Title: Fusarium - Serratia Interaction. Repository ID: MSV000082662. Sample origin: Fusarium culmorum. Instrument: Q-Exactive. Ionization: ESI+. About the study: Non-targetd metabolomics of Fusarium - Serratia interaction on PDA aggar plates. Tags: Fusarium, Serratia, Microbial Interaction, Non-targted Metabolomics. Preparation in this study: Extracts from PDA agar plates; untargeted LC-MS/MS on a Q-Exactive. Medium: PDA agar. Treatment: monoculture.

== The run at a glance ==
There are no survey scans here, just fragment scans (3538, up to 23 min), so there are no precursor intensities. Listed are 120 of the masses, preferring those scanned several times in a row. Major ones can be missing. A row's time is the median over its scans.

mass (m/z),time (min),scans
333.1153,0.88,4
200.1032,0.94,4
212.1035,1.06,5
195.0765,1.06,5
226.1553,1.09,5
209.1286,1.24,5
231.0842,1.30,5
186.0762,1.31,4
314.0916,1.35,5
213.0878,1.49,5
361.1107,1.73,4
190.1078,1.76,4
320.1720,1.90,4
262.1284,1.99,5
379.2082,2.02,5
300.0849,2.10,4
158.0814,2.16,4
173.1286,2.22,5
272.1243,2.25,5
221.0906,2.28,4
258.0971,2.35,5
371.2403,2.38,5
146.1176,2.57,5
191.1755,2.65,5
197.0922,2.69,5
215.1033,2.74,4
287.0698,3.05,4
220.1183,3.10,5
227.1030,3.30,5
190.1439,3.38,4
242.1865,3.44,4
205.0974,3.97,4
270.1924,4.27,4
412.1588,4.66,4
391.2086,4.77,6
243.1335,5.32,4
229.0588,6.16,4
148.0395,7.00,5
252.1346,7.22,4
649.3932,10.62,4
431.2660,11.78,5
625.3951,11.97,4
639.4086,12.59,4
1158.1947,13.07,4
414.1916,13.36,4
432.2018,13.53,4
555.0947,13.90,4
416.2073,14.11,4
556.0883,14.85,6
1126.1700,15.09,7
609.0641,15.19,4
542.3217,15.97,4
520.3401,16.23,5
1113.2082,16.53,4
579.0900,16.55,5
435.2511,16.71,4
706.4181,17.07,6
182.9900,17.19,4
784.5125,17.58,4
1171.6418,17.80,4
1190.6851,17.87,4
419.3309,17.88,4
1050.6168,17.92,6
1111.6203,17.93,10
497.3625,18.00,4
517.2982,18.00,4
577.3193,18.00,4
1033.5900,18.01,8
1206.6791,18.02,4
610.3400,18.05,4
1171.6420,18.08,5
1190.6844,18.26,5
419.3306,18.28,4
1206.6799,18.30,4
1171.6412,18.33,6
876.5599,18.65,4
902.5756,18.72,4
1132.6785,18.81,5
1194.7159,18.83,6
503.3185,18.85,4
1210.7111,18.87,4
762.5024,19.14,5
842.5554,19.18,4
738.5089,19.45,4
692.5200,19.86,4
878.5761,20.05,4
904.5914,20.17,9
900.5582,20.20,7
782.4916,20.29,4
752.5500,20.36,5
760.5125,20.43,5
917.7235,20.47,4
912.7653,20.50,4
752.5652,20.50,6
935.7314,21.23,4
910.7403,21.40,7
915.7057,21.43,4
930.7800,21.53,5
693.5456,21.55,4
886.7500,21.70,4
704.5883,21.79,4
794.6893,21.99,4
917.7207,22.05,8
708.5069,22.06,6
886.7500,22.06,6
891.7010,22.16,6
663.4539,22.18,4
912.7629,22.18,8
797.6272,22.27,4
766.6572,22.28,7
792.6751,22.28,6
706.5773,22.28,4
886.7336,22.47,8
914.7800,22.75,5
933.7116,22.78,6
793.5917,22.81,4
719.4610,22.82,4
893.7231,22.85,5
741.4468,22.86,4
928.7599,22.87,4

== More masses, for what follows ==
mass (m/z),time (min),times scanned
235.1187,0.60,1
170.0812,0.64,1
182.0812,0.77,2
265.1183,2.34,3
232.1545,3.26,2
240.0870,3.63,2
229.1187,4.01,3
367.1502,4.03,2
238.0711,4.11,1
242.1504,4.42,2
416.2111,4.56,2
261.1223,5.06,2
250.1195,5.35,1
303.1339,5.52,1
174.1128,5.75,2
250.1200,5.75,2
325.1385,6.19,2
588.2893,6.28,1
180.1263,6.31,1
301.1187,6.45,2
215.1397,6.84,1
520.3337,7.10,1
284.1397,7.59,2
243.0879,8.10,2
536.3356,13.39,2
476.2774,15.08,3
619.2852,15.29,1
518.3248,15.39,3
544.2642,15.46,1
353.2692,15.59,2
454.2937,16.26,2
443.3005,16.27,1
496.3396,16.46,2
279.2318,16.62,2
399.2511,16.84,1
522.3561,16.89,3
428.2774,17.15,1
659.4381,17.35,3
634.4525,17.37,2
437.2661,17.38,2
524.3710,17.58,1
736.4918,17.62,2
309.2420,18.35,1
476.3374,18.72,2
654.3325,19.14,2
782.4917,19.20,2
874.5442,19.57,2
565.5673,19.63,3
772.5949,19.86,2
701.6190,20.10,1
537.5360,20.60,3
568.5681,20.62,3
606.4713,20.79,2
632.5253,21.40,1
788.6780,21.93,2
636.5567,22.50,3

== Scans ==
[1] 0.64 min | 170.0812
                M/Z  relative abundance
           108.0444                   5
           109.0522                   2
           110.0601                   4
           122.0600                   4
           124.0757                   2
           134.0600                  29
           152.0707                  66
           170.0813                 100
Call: [M+H]+ of C8H11NO3, probably pyridoxine, Cc1ncc(CO)c(CO)c1O. Confidence 0.79. Likely class: Pyridines and derivatives.
Chance of each structure for C8H11NO3 [M+H]+:
  pyridoxine, Cc1ncc(CO)c(CO)c1O, p=0.79
  none of these, p=0.21
Assigned peaks:
  108.0444 C6H6NO+ (C2H6O2 lost)
  110.0601 C6H8NO+ (C2H4O2 lost)
  122.0600 C7H8NO+ (CH4O2 lost)
  134.0600 C8H8NO+ (2 H2O lost)
  152.0707 C8H10NO2+ (H2O lost)
  170.0813 precursor

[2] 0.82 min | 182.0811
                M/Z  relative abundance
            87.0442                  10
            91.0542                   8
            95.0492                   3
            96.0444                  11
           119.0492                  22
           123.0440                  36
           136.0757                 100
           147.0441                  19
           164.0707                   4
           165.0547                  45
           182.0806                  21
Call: Neutral formula C9H11NO3 ([M+H]+); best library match Tyrosine, SMILES c1(O)ccc(CC(N)C(=O)O)cc1. Compound class: Organic acids and derivatives > Carboxylic acids and derivatives.
Assigned peaks:
  91.0542 C7H7+ (C2H5NO3 lost)
  95.0492 C6H7O+ (C3H5NO2 lost)
  119.0492 C8H7O+ (CH5NO2 lost)
  123.0440 C7H7O2+ (C2H5NO lost)
  136.0757 C8H10NO+ (CH2O2 lost)
  147.0441 C9H7O2+ (H2O + NH3 lost)
  165.0547 C9H9O3+ (NH3 lost)
  182.0806 precursor

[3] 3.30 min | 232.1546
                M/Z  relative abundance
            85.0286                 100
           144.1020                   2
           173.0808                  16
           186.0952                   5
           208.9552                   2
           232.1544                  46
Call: [M+H]+ of CAR 4:0, C11H21NO4 (rule-based lipid annotation). The spectrum gives chain length, not branching or attachment site.
Assigned peaks:
  85.0286 C4H5O2+
  173.0808 C8H13O4+ (C3H9N lost)
  232.1544 precursor

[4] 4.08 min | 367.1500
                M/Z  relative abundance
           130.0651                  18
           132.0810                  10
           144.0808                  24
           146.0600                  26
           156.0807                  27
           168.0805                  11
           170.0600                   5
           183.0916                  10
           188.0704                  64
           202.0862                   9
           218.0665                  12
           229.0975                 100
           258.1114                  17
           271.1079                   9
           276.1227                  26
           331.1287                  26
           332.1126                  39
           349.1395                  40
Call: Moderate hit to 1-beta-D-Glucopyranosyl-L-tryptophan, NC(Cc1cn(C2OC(CO)C(O)C(O)C2O)c2ccccc12)C(=O)O; C17H22N2O7 as [M+H]+. The formula is firmer than the structure. Compound class: Nucleosides, nucleotides, and analogues / Nucleoside and nucleotide analogues.
Assigned peaks:
  130.0651 C9H8N+
  132.0810 C9H10N+
  144.0808 C10H10N+
  146.0600 C9H8NO+
  156.0807 C11H10N+
  168.0805 C12H10N+
  170.0600 C11H8NO+
  183.0916 C12H11N2+
  188.0704 C11H10NO2+
  202.0862 C12H12NO2+
  218.0665 C8H12NO6+
  229.0975 C13H13N2O2+
  258.1114 C15H16NO3+
  276.1227 C15H18NO4+ (C2H5NO3 lost)
  332.1126 C17H18NO6+ (H2O + NH3 lost)

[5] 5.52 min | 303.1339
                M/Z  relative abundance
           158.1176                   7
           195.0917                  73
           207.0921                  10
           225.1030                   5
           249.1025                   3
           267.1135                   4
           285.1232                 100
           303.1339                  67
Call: Tentatively Aspergillspin B, OCC(O)C(O)CC(O)c1nccc2c1[nH]c1ccccc12 (C16H18N2O4, [M+H]+). Confidence 0.54.
Chance of each structure for C16H18N2O4 [M+H]+:
  Aspergillspin B, OCC(O)C(O)CC(O)c1nccc2c1[nH]c1ccccc12, p=0.54
  none of these, p=0.46
Assigned peaks:
  195.0917 C13H11N2+
  207.0921 C14H11N2+
  225.1030 C14H13N2O+ (C2H6O3 lost)
  267.1135 C16H15N2O2+ (2 H2O lost)
  285.1232 C16H17N2O3+ (H2O lost)
  303.1339 precursor

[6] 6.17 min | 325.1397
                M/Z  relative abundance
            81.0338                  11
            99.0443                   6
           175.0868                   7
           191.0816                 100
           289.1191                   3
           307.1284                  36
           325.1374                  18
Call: [M+H]+ of C15H20N2O6, probably Quinoxalinedione + 2Methyl +, Cc1cc2[nH]c(=O)c(=O)n(CC(O)C(O)C(O)CO)c2cc1C. Confidence 0.84. Likely class: Diazanaphthalenes.
Chance of each structure for C15H20N2O6 [M+H]+:
  Quinoxalinedione + 2Methyl +, Cc1cc2[nH]c(=O)c(=O)n(CC(O)C(O)C(O)CO)c2cc1C, p=0.84
  none of these, p=0.16
Assigned peaks:
  81.0338 C5H5O+
  99.0443 C5H7O2+
  175.0868 C10H11N2O+
  191.0816 C10H11N2O2+ (piece *n1c(=O)c(=O)[nH]c2cc(C)c(C)cc21)
  307.1284 C15H19N2O5+ (H2O lost)
  325.1374 precursor

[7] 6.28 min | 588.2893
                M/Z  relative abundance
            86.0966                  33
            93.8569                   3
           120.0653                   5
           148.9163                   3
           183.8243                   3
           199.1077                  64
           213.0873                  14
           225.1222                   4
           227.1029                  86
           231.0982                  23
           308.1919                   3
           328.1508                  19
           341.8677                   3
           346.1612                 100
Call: Tentatively CC(C)CC(N)C(=O)N1CCCC1C(=O)NC(CCC(=O)O)C(=O)NC(C(=O)NC(CCC(=O)O)C(=O)O)C(C)O or a related isomer (C25H41N5O11, [M+H]+). Confidence 0.51. Likely class: Polypeptides.
Assigned peaks:
  86.0966 C5H12N+
  120.0653 C4H10NO3+
  199.1077 C9H15N2O3+
  213.0873 C9H13N2O4+
  227.1029 C10H15N2O4+
  231.0982 C9H15N2O5+
  328.1508 C14H22N3O6+
  346.1612 C14H24N3O7+

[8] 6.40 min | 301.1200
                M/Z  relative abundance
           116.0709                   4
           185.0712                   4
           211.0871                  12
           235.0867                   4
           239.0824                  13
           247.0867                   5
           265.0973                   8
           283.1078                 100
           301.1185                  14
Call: Tentatively 3,4,5-trihydroxy-1-(9H-pyrido[3,4-b]indol-1-yl)pentan-1-one, O=C(CC(O)C(O)CO)c1nccc2c1[nH]c1ccccc12 (C16H16N2O4, [M+H]+). Confidence 0.64. Likely class: Harmala alkaloids.
Chance of each structure for C16H16N2O4 [M+H]+:
  3,4,5-trihydroxy-1-(9H-pyrido[3,4-b]indol-1-yl)pentan-1-one, O=C(CC(O)C(O)CO)c1nccc2c1[nH]c1ccccc12, p=0.64
  3,4,5-trihydroxy-2-(9H-pyrido[3,4-b]indol-1-yl)pentanal, O=CC(c1nccc2c1[nH]c1ccccc12)C(O)C(O)CO, p=0.03
  none of these, p=0.33
Assigned peaks:
  116.0709 C5H10NO2+
  211.0871 C13H11N2O+ (C3H6O3 lost)
  235.0867 C15H11N2O+
  239.0824 C14H11N2O2+ (C2H6O2 lost)
  247.0867 C16H11N2O+ (3 H2O lost)
  265.0973 C16H13N2O2+ (2 H2O lost)
  283.1078 C16H15N2O3+ (H2O lost)
  301.1185 precursor

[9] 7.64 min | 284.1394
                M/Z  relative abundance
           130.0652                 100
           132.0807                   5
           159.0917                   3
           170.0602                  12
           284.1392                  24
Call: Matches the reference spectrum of cyclo(L-Trp-L-Pro). Formula C16H17N3O2, ion [M+H]+, structure O=C1NC(Cc2c[nH]c3ccccc23)C(=O)N2CCCC12. Belongs to Organic acids and derivatives / Carboxylic acids and derivatives.
Assigned peaks:
  130.0652 C9H8N+ indolylmethyl (quinolinium)
  132.0807 C9H10N+ (piece *Cc1c[nH]c2ccccc12)
  159.0917 C10H11N2+ tryptophan immonium
  170.0602 C11H8NO+
  284.1392 precursor

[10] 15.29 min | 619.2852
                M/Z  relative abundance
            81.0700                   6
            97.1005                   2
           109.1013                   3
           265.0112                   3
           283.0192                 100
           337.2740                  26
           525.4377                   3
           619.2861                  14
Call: [M+Na]+ of LPI 18:2, C27H49O12P. Confidence 0.90.
Assigned peaks:
  81.0700 C6H9+
  283.0192 C6H13NaO9P+
  337.2740 C21H37O3+
  619.2861 precursor

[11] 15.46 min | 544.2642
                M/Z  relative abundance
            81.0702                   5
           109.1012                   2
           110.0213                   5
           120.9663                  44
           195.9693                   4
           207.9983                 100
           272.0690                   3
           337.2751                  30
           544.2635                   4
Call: Likely the lipid LPS 18:2 (C24H44NO9P, [M+Na]+). Confidence 0.78.
Assigned peaks:
  81.0702 C6H9+
  110.0213 C3H5NNaO2+
  207.9983 C3H8NNaO6P+
  337.2751 C21H37O3+
  544.2635 precursor

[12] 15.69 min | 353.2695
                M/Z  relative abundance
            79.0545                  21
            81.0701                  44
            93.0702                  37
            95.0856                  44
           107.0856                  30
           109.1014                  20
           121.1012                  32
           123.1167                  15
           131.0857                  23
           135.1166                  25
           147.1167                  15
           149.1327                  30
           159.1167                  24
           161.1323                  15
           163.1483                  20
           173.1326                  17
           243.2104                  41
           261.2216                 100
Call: A weak lead: MG 18:3, C21H36O4, [M+H]+. Confidence 0.50.
Assigned peaks:
  79.0545 C6H7+
  81.0701 C6H9+
  93.0702 C7H9+
  95.0856 C7H11+
  107.0856 C8H11+
  109.1014 C8H13+
  121.1012 C9H13+
  123.1167 C9H15+
  131.0857 C10H11+
  135.1166 C10H15+
  147.1167 C11H15+
  149.1327 C11H17+
  159.1167 C12H15+
  161.1323 C12H17+
  163.1483 C12H19+
  173.1326 C13H17+
  243.2104 C18H27+
  261.2216 C18H29O+ (C3H8O3 lost)

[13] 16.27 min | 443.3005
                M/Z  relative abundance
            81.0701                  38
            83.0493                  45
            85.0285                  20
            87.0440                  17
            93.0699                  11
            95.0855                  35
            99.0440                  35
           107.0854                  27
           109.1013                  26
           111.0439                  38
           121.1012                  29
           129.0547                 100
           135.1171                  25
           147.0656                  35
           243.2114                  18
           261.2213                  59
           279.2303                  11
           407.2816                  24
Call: A weak lead: FA 18:3 ester of mannitol, C24H42O7, [M+H]+. Confidence 0.61.
Assigned peaks:
  81.0701 C6H9+
  83.0493 C5H7O+
  85.0285 C4H5O2+
  87.0440 C4H7O2+
  93.0699 C7H9+
  95.0855 C7H11+
  99.0440 C5H7O2+
  107.0854 C8H11+
  109.1013 C8H13+
  111.0439 C6H7O2+
  121.1012 C9H13+
  129.0547 C6H9O3+
  135.1171 C10H15+
  147.0656 C6H11O4+
  243.2114 C18H27+
  261.2213 C18H29O+
  407.2816 C24H39O5+ (2 H2O lost)

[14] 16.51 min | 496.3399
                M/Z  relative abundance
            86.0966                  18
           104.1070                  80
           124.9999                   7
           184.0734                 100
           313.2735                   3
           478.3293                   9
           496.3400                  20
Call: Lipid: LPC 16:0 (C24H50NO7P, [M+H]+).
Assigned peaks:
  86.0966 C5H12N+
  104.1070 C5H14NO+
  124.9999 C2H6O4P+
  184.0734 C5H15NO4P+
  478.3293 C24H49NO6P+ (H2O lost)
  496.3400 precursor

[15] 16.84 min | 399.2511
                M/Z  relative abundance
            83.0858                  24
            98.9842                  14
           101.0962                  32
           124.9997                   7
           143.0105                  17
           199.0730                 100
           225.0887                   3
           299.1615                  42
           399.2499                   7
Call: Level 2: Tri(butoxyethyl)phosphate | C18H39O7P | [M+H]+ | CCCCOCCOP(=O)(OCCOCCCC)OCCOCCCC. Belongs to Organic acids and derivatives > Organic phosphoric acids and derivatives.
Assigned peaks:
  83.0858 C6H11+
  98.9842 H4O4P+
  101.0962 C6H13O+ (piece *CCOCCCC)
  124.9997 C2H6O4P+
  143.0105 C2H8O5P+
  199.0730 C6H16O5P+
  225.0887 C8H18O5P+
  299.1615 C12H28O6P+ (piece *OP(=O)(OCCOCCCC)OCCOCCCC)
  399.2499 precursor

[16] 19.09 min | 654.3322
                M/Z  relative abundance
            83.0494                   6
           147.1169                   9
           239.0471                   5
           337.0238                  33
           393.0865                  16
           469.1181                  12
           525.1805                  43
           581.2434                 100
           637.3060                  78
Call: Tentatively CC(C)(C)c1ccc(OP2(=O)OCC3(CO2)COP(=O)(Oc2ccc(C(C)(C)C)cc2C(C)(C)C)OC3)c(C(C)(C)C)c1 (C33H50O8P2, [M+NH4]+). Confidence 0.66. Likely class: Organic phosphoric acids and derivatives.
Chance of each structure for C33H50O8P2 [M+NH4]+:
  CC(C)(C)c1ccc(OP2(=O)OCC3(CO2)COP(=O)(Oc2ccc(C(C)(C)C)cc2C(C)(C)C)OC3)c(C(C)(C)C)c1, p=0.66
  none of these, p=0.34
Assigned peaks:
  83.0494 C5H7O+
  147.1169 C11H15+
  239.0471 C11H12O4P+
  337.0238 C11H15O8P2+
  393.0865 C15H23O8P2+
  469.1181 C21H27O8P2+
  525.1805 C25H35O8P2+
  581.2434 C29H43O8P2+ (C4H11N lost)
  637.3060 C33H51O8P2+ (NH3 lost)

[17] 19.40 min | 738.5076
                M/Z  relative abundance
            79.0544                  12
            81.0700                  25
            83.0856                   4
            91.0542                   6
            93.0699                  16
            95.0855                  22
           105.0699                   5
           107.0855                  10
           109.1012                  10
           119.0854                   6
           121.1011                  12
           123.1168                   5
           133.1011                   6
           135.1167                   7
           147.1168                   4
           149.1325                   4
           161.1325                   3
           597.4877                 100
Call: PE 36:5, C41H72NO8P, [M+H]+; phosphatidylethanolamine by its class-specific fragments. Only the total of carbons and double bonds is known.
Assigned peaks:
  79.0544 C6H7+
  81.0700 C6H9+
  91.0542 C7H7+
  93.0699 C7H9+
  95.0855 C7H11+
  105.0699 C8H9+
  107.0855 C8H11+
  109.1012 C8H13+
  119.0854 C9H11+
  121.1011 C9H13+
  123.1168 C9H15+
  133.1011 C10H13+
  135.1167 C10H15+
  147.1168 C11H15+
  597.4877 C39H65O4+

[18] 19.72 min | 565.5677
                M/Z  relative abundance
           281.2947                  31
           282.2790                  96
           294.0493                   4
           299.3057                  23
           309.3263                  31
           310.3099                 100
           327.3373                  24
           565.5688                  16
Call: Tentatively N-[2-(hexadecanoylamino)ethyl]octadecanamide, CCCCCCCCCCCCCCCCCC(=O)NCCNC(=O)CCCCCCCCCCCCCCC or a related isomer (C36H72N2O2, [M+H]+). Confidence 0.51. Likely class: Fatty Acyls.
Assigned peaks:
  281.2947 C18H37N2+
  282.2790 C18H36NO+
  299.3057 C18H39N2O+
  309.3263 C20H41N2+
  310.3099 C20H40NO+
  327.3373 C20H43N2O+
  565.5688 precursor

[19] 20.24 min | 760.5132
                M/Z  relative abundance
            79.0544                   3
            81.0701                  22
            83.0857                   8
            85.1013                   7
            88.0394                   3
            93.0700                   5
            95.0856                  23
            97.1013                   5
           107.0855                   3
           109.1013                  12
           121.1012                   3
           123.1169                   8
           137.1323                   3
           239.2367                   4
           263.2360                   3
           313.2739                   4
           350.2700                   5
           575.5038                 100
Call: Lipid: PS 34:2 (C40H74NO10P, [M+H]+). Sum composition; the individual chains are not resolved.
Assigned peaks:
  81.0701 C6H9+
  83.0857 C6H11+
  85.1013 C6H13+
  93.0700 C7H9+
  95.0856 C7H11+
  97.1013 C7H13+
  109.1013 C8H13+
  123.1169 C9H15+
  239.2367 C16H31O+
  313.2739 C19H37O3+
  350.2700 C21H36NO3+
  575.5038 C37H67O4+

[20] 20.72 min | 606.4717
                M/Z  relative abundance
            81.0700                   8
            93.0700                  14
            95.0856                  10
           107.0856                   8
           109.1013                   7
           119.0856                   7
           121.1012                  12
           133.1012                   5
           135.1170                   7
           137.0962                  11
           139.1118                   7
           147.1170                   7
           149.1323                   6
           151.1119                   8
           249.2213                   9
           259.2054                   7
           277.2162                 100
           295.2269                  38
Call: A weak lead: FA 18:3;O, C18H30O3, [2M+NH4]+. Another ion of the same compound would help confirm this. Confidence 0.58.
Assigned peaks:
  81.0700 C6H9+
  93.0700 C7H9+
  95.0856 C7H11+
  107.0856 C8H11+
  109.1013 C8H13+
  119.0856 C9H11+
  121.1012 C9H13+
  133.1012 C10H13+
  135.1170 C10H15+
  137.0962 C9H13O+
  139.1118 C9H15O+
  147.1170 C11H15+
  149.1323 C11H17+
  151.1119 C10H15O+
  249.2213 C17H29O+
  259.2054 C18H27O+
  277.2162 C18H29O2+
  295.2269 C18H31O3+

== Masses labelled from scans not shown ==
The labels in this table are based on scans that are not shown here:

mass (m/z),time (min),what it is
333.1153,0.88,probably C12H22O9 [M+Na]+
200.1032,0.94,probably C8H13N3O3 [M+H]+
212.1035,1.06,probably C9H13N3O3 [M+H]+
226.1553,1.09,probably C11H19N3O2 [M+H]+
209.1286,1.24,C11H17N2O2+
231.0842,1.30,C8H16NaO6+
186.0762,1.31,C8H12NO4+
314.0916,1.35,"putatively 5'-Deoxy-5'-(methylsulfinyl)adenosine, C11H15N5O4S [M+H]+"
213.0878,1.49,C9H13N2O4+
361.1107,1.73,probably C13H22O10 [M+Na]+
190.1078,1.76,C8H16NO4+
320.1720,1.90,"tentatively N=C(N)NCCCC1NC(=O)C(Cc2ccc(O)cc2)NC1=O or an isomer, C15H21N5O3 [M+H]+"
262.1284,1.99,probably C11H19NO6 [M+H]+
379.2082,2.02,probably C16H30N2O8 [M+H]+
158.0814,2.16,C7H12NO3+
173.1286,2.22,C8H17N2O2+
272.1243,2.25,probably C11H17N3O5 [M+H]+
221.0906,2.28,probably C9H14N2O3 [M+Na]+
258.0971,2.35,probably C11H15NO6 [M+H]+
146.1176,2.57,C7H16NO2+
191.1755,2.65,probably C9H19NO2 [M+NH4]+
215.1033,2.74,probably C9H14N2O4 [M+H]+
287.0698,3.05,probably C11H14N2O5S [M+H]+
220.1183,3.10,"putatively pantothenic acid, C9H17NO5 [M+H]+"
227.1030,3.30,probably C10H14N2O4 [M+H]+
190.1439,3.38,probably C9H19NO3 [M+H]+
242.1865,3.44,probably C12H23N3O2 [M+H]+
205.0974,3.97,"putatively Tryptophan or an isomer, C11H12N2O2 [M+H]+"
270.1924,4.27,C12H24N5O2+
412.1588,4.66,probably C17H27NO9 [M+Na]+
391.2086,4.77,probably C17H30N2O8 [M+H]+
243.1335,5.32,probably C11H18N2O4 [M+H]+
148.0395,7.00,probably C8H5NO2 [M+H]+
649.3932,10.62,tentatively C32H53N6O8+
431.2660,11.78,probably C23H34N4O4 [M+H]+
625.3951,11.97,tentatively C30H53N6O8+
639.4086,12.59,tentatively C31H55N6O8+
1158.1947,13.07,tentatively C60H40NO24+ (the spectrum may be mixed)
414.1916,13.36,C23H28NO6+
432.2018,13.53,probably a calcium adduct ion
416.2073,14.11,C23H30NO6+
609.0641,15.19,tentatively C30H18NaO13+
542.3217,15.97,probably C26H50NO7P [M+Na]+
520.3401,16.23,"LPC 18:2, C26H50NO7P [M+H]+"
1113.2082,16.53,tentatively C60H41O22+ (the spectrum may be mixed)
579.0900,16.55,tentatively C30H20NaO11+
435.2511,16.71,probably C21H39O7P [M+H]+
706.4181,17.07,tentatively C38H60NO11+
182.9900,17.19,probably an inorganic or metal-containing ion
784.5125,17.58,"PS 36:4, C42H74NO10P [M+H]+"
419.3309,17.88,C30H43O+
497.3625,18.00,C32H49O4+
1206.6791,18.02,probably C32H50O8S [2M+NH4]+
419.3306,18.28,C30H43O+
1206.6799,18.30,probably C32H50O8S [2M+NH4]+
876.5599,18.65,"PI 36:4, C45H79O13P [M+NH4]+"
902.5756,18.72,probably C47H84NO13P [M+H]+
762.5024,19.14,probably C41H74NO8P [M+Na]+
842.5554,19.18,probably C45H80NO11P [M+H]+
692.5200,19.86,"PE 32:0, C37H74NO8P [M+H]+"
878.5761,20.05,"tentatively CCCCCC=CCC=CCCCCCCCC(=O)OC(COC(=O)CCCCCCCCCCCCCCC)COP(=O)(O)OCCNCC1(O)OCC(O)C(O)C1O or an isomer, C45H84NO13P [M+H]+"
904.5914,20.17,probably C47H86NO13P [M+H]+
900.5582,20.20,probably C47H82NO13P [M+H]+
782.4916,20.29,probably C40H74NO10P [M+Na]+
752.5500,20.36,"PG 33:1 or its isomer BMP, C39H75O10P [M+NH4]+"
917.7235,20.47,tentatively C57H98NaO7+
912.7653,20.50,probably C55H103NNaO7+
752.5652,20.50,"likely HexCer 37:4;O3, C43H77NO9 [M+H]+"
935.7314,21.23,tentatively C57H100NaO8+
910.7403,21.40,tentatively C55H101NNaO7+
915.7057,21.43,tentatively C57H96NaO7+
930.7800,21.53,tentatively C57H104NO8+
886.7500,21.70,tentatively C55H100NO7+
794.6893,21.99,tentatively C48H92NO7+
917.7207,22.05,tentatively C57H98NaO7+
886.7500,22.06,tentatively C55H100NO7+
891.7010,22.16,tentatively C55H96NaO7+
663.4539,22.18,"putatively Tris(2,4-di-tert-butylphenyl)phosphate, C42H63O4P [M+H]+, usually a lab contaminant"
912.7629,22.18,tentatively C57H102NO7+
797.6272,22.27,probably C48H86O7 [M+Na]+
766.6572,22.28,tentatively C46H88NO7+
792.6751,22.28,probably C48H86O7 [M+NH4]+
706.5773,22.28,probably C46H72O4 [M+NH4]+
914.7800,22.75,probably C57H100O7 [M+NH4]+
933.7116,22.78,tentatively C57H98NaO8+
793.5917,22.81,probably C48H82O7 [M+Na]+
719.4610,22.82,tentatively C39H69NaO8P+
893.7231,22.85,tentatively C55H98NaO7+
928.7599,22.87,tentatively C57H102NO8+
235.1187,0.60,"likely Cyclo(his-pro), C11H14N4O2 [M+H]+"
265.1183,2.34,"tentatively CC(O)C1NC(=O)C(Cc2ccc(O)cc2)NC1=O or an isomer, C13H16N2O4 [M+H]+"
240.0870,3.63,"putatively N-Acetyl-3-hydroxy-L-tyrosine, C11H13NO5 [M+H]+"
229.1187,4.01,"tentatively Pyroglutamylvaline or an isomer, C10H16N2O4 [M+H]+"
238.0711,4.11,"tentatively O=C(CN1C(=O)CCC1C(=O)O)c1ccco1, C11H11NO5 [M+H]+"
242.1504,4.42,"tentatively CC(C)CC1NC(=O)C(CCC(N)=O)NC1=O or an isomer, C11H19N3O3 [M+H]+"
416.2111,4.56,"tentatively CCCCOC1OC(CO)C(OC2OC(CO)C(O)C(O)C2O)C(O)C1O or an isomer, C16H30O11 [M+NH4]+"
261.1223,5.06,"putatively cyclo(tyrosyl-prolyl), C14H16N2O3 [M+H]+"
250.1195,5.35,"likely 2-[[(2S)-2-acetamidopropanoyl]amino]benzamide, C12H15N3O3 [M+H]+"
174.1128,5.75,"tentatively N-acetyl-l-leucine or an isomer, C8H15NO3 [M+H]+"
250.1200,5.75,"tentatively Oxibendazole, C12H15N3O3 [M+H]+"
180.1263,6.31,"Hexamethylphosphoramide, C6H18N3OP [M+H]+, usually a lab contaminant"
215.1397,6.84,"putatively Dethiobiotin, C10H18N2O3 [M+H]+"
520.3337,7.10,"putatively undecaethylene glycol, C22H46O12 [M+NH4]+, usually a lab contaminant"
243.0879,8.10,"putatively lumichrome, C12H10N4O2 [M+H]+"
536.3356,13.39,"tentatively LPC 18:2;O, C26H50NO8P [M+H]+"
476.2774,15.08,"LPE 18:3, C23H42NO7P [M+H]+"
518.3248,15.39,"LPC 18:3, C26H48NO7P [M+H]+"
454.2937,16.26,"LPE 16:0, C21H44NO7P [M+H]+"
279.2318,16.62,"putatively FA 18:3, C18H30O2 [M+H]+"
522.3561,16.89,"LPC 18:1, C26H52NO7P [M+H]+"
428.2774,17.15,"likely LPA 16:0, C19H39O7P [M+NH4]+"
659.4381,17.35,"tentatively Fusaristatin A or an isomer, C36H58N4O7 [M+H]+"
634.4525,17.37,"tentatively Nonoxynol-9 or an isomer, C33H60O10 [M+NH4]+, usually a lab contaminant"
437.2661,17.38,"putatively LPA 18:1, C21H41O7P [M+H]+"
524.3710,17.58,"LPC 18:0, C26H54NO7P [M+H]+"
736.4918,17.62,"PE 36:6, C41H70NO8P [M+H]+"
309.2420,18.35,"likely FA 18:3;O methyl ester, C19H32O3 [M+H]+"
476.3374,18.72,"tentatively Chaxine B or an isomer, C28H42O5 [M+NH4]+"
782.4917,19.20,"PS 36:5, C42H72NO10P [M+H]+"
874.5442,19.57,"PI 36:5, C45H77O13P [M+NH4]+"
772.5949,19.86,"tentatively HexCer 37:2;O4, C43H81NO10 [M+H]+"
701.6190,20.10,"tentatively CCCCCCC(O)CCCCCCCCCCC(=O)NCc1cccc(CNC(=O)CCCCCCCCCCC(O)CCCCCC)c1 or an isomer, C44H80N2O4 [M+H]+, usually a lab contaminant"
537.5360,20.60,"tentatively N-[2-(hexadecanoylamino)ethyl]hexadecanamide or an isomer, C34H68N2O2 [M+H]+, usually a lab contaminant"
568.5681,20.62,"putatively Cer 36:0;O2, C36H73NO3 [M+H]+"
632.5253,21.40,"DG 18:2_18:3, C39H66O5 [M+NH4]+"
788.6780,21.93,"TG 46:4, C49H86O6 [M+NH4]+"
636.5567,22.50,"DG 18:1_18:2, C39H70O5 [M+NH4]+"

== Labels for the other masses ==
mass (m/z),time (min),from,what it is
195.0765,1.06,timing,probably [M+H-NH3]+ of the molecule that gives 212.1035 (C9H13N3O3)
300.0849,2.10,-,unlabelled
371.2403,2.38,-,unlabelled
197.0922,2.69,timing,probably [M+H-H2O]+ of the molecule that gives 215.1033 (C9H14N2O4)
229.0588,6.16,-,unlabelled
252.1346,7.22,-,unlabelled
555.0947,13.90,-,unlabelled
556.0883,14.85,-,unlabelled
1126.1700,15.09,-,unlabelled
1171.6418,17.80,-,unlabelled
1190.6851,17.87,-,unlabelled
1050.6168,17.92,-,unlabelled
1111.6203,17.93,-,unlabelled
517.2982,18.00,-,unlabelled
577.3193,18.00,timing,probably [M+H-H2O]+ of the molecule that gives 1206.6791 (C32H50O8S)
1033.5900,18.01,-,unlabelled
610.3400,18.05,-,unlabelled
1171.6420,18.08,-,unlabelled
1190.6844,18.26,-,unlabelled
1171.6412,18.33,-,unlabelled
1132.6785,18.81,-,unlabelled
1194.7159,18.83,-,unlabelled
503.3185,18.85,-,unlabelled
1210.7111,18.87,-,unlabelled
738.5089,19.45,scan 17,"PE 36:5, C41H72NO8P [M+H]+"
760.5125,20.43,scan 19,"PS 34:2, C40H74NO10P [M+H]+"
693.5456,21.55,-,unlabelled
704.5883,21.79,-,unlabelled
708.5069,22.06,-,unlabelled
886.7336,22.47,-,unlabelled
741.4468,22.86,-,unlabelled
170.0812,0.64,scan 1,"likely pyridoxine, C8H11NO3 [M+H]+"
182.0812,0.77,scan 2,"putatively Tyrosine, C9H11NO3 [M+H]+"
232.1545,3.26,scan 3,"CAR 4:0, C11H21NO4 [M+H]+"
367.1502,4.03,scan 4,"tentatively 1-beta-D-Glucopyranosyl-L-tryptophan or an isomer, C17H22N2O7 [M+H]+"
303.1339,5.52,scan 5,"tentatively Aspergillspin B, C16H18N2O4 [M+H]+"
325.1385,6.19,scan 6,"likely Quinoxalinedione + 2Methyl +, C15H20N2O6 [M+H]+"
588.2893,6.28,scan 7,"tentatively CC(C)CC(N)C(=O)N1CCCC1C(=O)NC(CCC(=O)O)C(=O)NC(C(=O)NC(CCC(=O)O)C(=O)O)C(C)O or an isomer, C25H41N5O11 [M+H]+"
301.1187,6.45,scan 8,"tentatively 3,4,5-trihydroxy-1-(9H-pyrido[3,4-b]indol-1-yl)pentan-1-one, C16H16N2O4 [M+H]+"
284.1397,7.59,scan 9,"putatively cyclo(L-Trp-L-Pro), C16H17N3O2 [M+H]+"
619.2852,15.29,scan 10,"LPI 18:2, C27H49O12P [M+Na]+"
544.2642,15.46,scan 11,"likely LPS 18:2, C24H44NO9P [M+Na]+"
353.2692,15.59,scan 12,"tentatively MG 18:3, C21H36O4 [M+H]+"
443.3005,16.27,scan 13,"tentatively FA 18:3 ester of mannitol, C24H42O7 [M+H]+"
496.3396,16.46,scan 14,"LPC 16:0, C24H50NO7P [M+H]+"
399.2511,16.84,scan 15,"putatively Tri(butoxyethyl)phosphate, C18H39O7P [M+H]+, usually a lab contaminant"
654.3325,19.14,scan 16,"tentatively CC(C)(C)c1ccc(OP2(=O)OCC3(CO2)COP(=O)(Oc2ccc(C(C)(C)C)cc2C(C)(C)C)OC3)c(C(C)(C)C)c1, C33H50O8P2 [M+NH4]+, usually a lab contaminant"
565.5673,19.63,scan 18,"tentatively N-[2-(hexadecanoylamino)ethyl]octadecanamide or an isomer, C36H72N2O2 [M+H]+, usually a lab contaminant"
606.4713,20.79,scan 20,"tentatively FA 18:3;O, C18H30O3 [2M+NH4]+"

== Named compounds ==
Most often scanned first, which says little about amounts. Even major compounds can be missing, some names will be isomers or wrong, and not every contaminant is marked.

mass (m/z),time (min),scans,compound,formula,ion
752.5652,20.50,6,likely HexCer 37:4;O3,C43H77NO9,[M+H]+
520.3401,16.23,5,LPC 18:2,C26H50NO7P,[M+H]+
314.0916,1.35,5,putatively 5'-Deoxy-5'-(methylsulfinyl)adenosine,C11H15N5O4S,[M+H]+
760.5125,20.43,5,PS 34:2,C40H74NO10P,[M+H]+
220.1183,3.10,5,putatively pantothenic acid,C9H17NO5,[M+H]+
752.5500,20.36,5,PG 33:1 or its isomer BMP,C39H75O10P,[M+NH4]+
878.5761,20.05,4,tentatively CCCCCC=CCC=CCCCCCCCC(=O)OC(COC(=O)CCCCCCCCCCCCCCC)COP(=O)(O)OCCNCC1(O)OCC(O)C(O)C1O or an isomer,C45H84NO13P,[M+H]+
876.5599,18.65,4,PI 36:4,C45H79O13P,[M+NH4]+
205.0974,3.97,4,putatively Tryptophan or an isomer,C11H12N2O2,[M+H]+
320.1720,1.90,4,tentatively N=C(N)NCCCC1NC(=O)C(Cc2ccc(O)cc2)NC1=O or an isomer,C15H21N5O3,[M+H]+
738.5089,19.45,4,PE 36:5,C41H72NO8P,[M+H]+
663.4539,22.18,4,"putatively Tris(2,4-di-tert-butylphenyl)phosphate, usually a lab contaminant",C42H63O4P,[M+H]+
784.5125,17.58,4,PS 36:4,C42H74NO10P,[M+H]+
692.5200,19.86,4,PE 32:0,C37H74NO8P,[M+H]+
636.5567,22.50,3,DG 18:1_18:2,C39H70O5,[M+NH4]+
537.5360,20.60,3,"tentatively N-[2-(hexadecanoylamino)ethyl]hexadecanamide or an isomer, usually a lab contaminant",C34H68N2O2,[M+H]+
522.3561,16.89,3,LPC 18:1,C26H52NO7P,[M+H]+
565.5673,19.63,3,"tentatively N-[2-(hexadecanoylamino)ethyl]octadecanamide or an isomer, usually a lab contaminant",C36H72N2O2,[M+H]+
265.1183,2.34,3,tentatively CC(O)C1NC(=O)C(Cc2ccc(O)cc2)NC1=O or an isomer,C13H16N2O4,[M+H]+
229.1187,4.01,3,tentatively Pyroglutamylvaline or an isomer,C10H16N2O4,[M+H]+
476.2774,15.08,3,LPE 18:3,C23H42NO7P,[M+H]+
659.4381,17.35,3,tentatively Fusaristatin A or an isomer,C36H58N4O7,[M+H]+
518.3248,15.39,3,LPC 18:3,C26H48NO7P,[M+H]+
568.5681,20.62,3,putatively Cer 36:0;O2,C36H73NO3,[M+H]+
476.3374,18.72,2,tentatively Chaxine B or an isomer,C28H42O5,[M+NH4]+
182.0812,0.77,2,putatively Tyrosine,C9H11NO3,[M+H]+
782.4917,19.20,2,PS 36:5,C42H72NO10P,[M+H]+
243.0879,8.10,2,putatively lumichrome,C12H10N4O2,[M+H]+
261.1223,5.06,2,putatively cyclo(tyrosyl-prolyl),C14H16N2O3,[M+H]+
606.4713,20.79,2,tentatively FA 18:3;O,C18H30O3,[2M+NH4]+
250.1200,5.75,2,tentatively Oxibendazole,C12H15N3O3,[M+H]+
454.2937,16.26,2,LPE 16:0,C21H44NO7P,[M+H]+
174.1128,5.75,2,tentatively N-acetyl-l-leucine or an isomer,C8H15NO3,[M+H]+
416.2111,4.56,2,tentatively CCCCOC1OC(CO)C(OC2OC(CO)C(O)C(O)C2O)C(O)C1O or an isomer,C16H30O11,[M+NH4]+
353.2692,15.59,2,tentatively MG 18:3,C21H36O4,[M+H]+
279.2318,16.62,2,putatively FA 18:3,C18H30O2,[M+H]+
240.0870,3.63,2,putatively N-Acetyl-3-hydroxy-L-tyrosine,C11H13NO5,[M+H]+
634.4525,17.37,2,"tentatively Nonoxynol-9 or an isomer, usually a lab contaminant",C33H60O10,[M+NH4]+
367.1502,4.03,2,tentatively 1-beta-D-Glucopyranosyl-L-tryptophan or an isomer,C17H22N2O7,[M+H]+
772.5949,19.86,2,tentatively HexCer 37:2;O4,C43H81NO10,[M+H]+
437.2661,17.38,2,putatively LPA 18:1,C21H41O7P,[M+H]+
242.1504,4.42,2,tentatively CC(C)CC1NC(=O)C(CCC(N)=O)NC1=O or an isomer,C11H19N3O3,[M+H]+
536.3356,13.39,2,tentatively LPC 18:2;O,C26H50NO8P,[M+H]+
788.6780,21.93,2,TG 46:4,C49H86O6,[M+NH4]+
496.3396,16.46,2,LPC 16:0,C24H50NO7P,[M+H]+
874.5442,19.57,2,PI 36:5,C45H77O13P,[M+NH4]+
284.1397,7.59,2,putatively cyclo(L-Trp-L-Pro),C16H17N3O2,[M+H]+
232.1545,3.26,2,CAR 4:0,C11H21NO4,[M+H]+
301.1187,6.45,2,"tentatively 3,4,5-trihydroxy-1-(9H-pyrido[3,4-b]indol-1-yl)pentan-1-one",C16H16N2O4,[M+H]+
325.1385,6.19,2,likely Quinoxalinedione + 2Methyl +,C15H20N2O6,[M+H]+
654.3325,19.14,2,"tentatively CC(C)(C)c1ccc(OP2(=O)OCC3(CO2)COP(=O)(Oc2ccc(C(C)(C)C)cc2C(C)(C)C)OC3)c(C(C)(C)C)c1, usually a lab contaminant",C33H50O8P2,[M+NH4]+
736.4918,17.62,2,PE 36:6,C41H70NO8P,[M+H]+
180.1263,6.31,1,"Hexamethylphosphoramide, usually a lab contaminant",C6H18N3OP,[M+H]+
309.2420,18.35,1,likely FA 18:3;O methyl ester,C19H32O3,[M+H]+
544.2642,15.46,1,likely LPS 18:2,C24H44NO9P,[M+Na]+
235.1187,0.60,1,likely Cyclo(his-pro),C11H14N4O2,[M+H]+
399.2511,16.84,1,"putatively Tri(butoxyethyl)phosphate, usually a lab contaminant",C18H39O7P,[M+H]+
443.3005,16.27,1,tentatively FA 18:3 ester of mannitol,C24H42O7,[M+H]+
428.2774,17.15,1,likely LPA 16:0,C19H39O7P,[M+NH4]+
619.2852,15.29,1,LPI 18:2,C27H49O12P,[M+Na]+
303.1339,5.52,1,tentatively Aspergillspin B,C16H18N2O4,[M+H]+
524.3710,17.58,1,LPC 18:0,C26H54NO7P,[M+H]+
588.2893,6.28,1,tentatively CC(C)CC(N)C(=O)N1CCCC1C(=O)NC(CCC(=O)O)C(=O)NC(C(=O)NC(CCC(=O)O)C(=O)O)C(C)O or an isomer,C25H41N5O11,[M+H]+
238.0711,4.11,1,tentatively O=C(CN1C(=O)CCC1C(=O)O)c1ccco1,C11H11NO5,[M+H]+
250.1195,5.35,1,likely 2-[[(2S)-2-acetamidopropanoyl]amino]benzamide,C12H15N3O3,[M+H]+
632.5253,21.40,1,DG 18:2_18:3,C39H66O5,[M+NH4]+
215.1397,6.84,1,putatively Dethiobiotin,C10H18N2O3,[M+H]+
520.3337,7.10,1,"putatively undecaethylene glycol, usually a lab contaminant",C22H46O12,[M+NH4]+
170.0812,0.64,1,likely pyridoxine,C8H11NO3,[M+H]+
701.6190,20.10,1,"tentatively CCCCCCC(O)CCCCCCCCCCC(=O)NCc1cccc(CNC(=O)CCCCCCCCCCC(O)CCCCCC)c1 or an isomer, usually a lab contaminant",C44H80N2O4,[M+H]+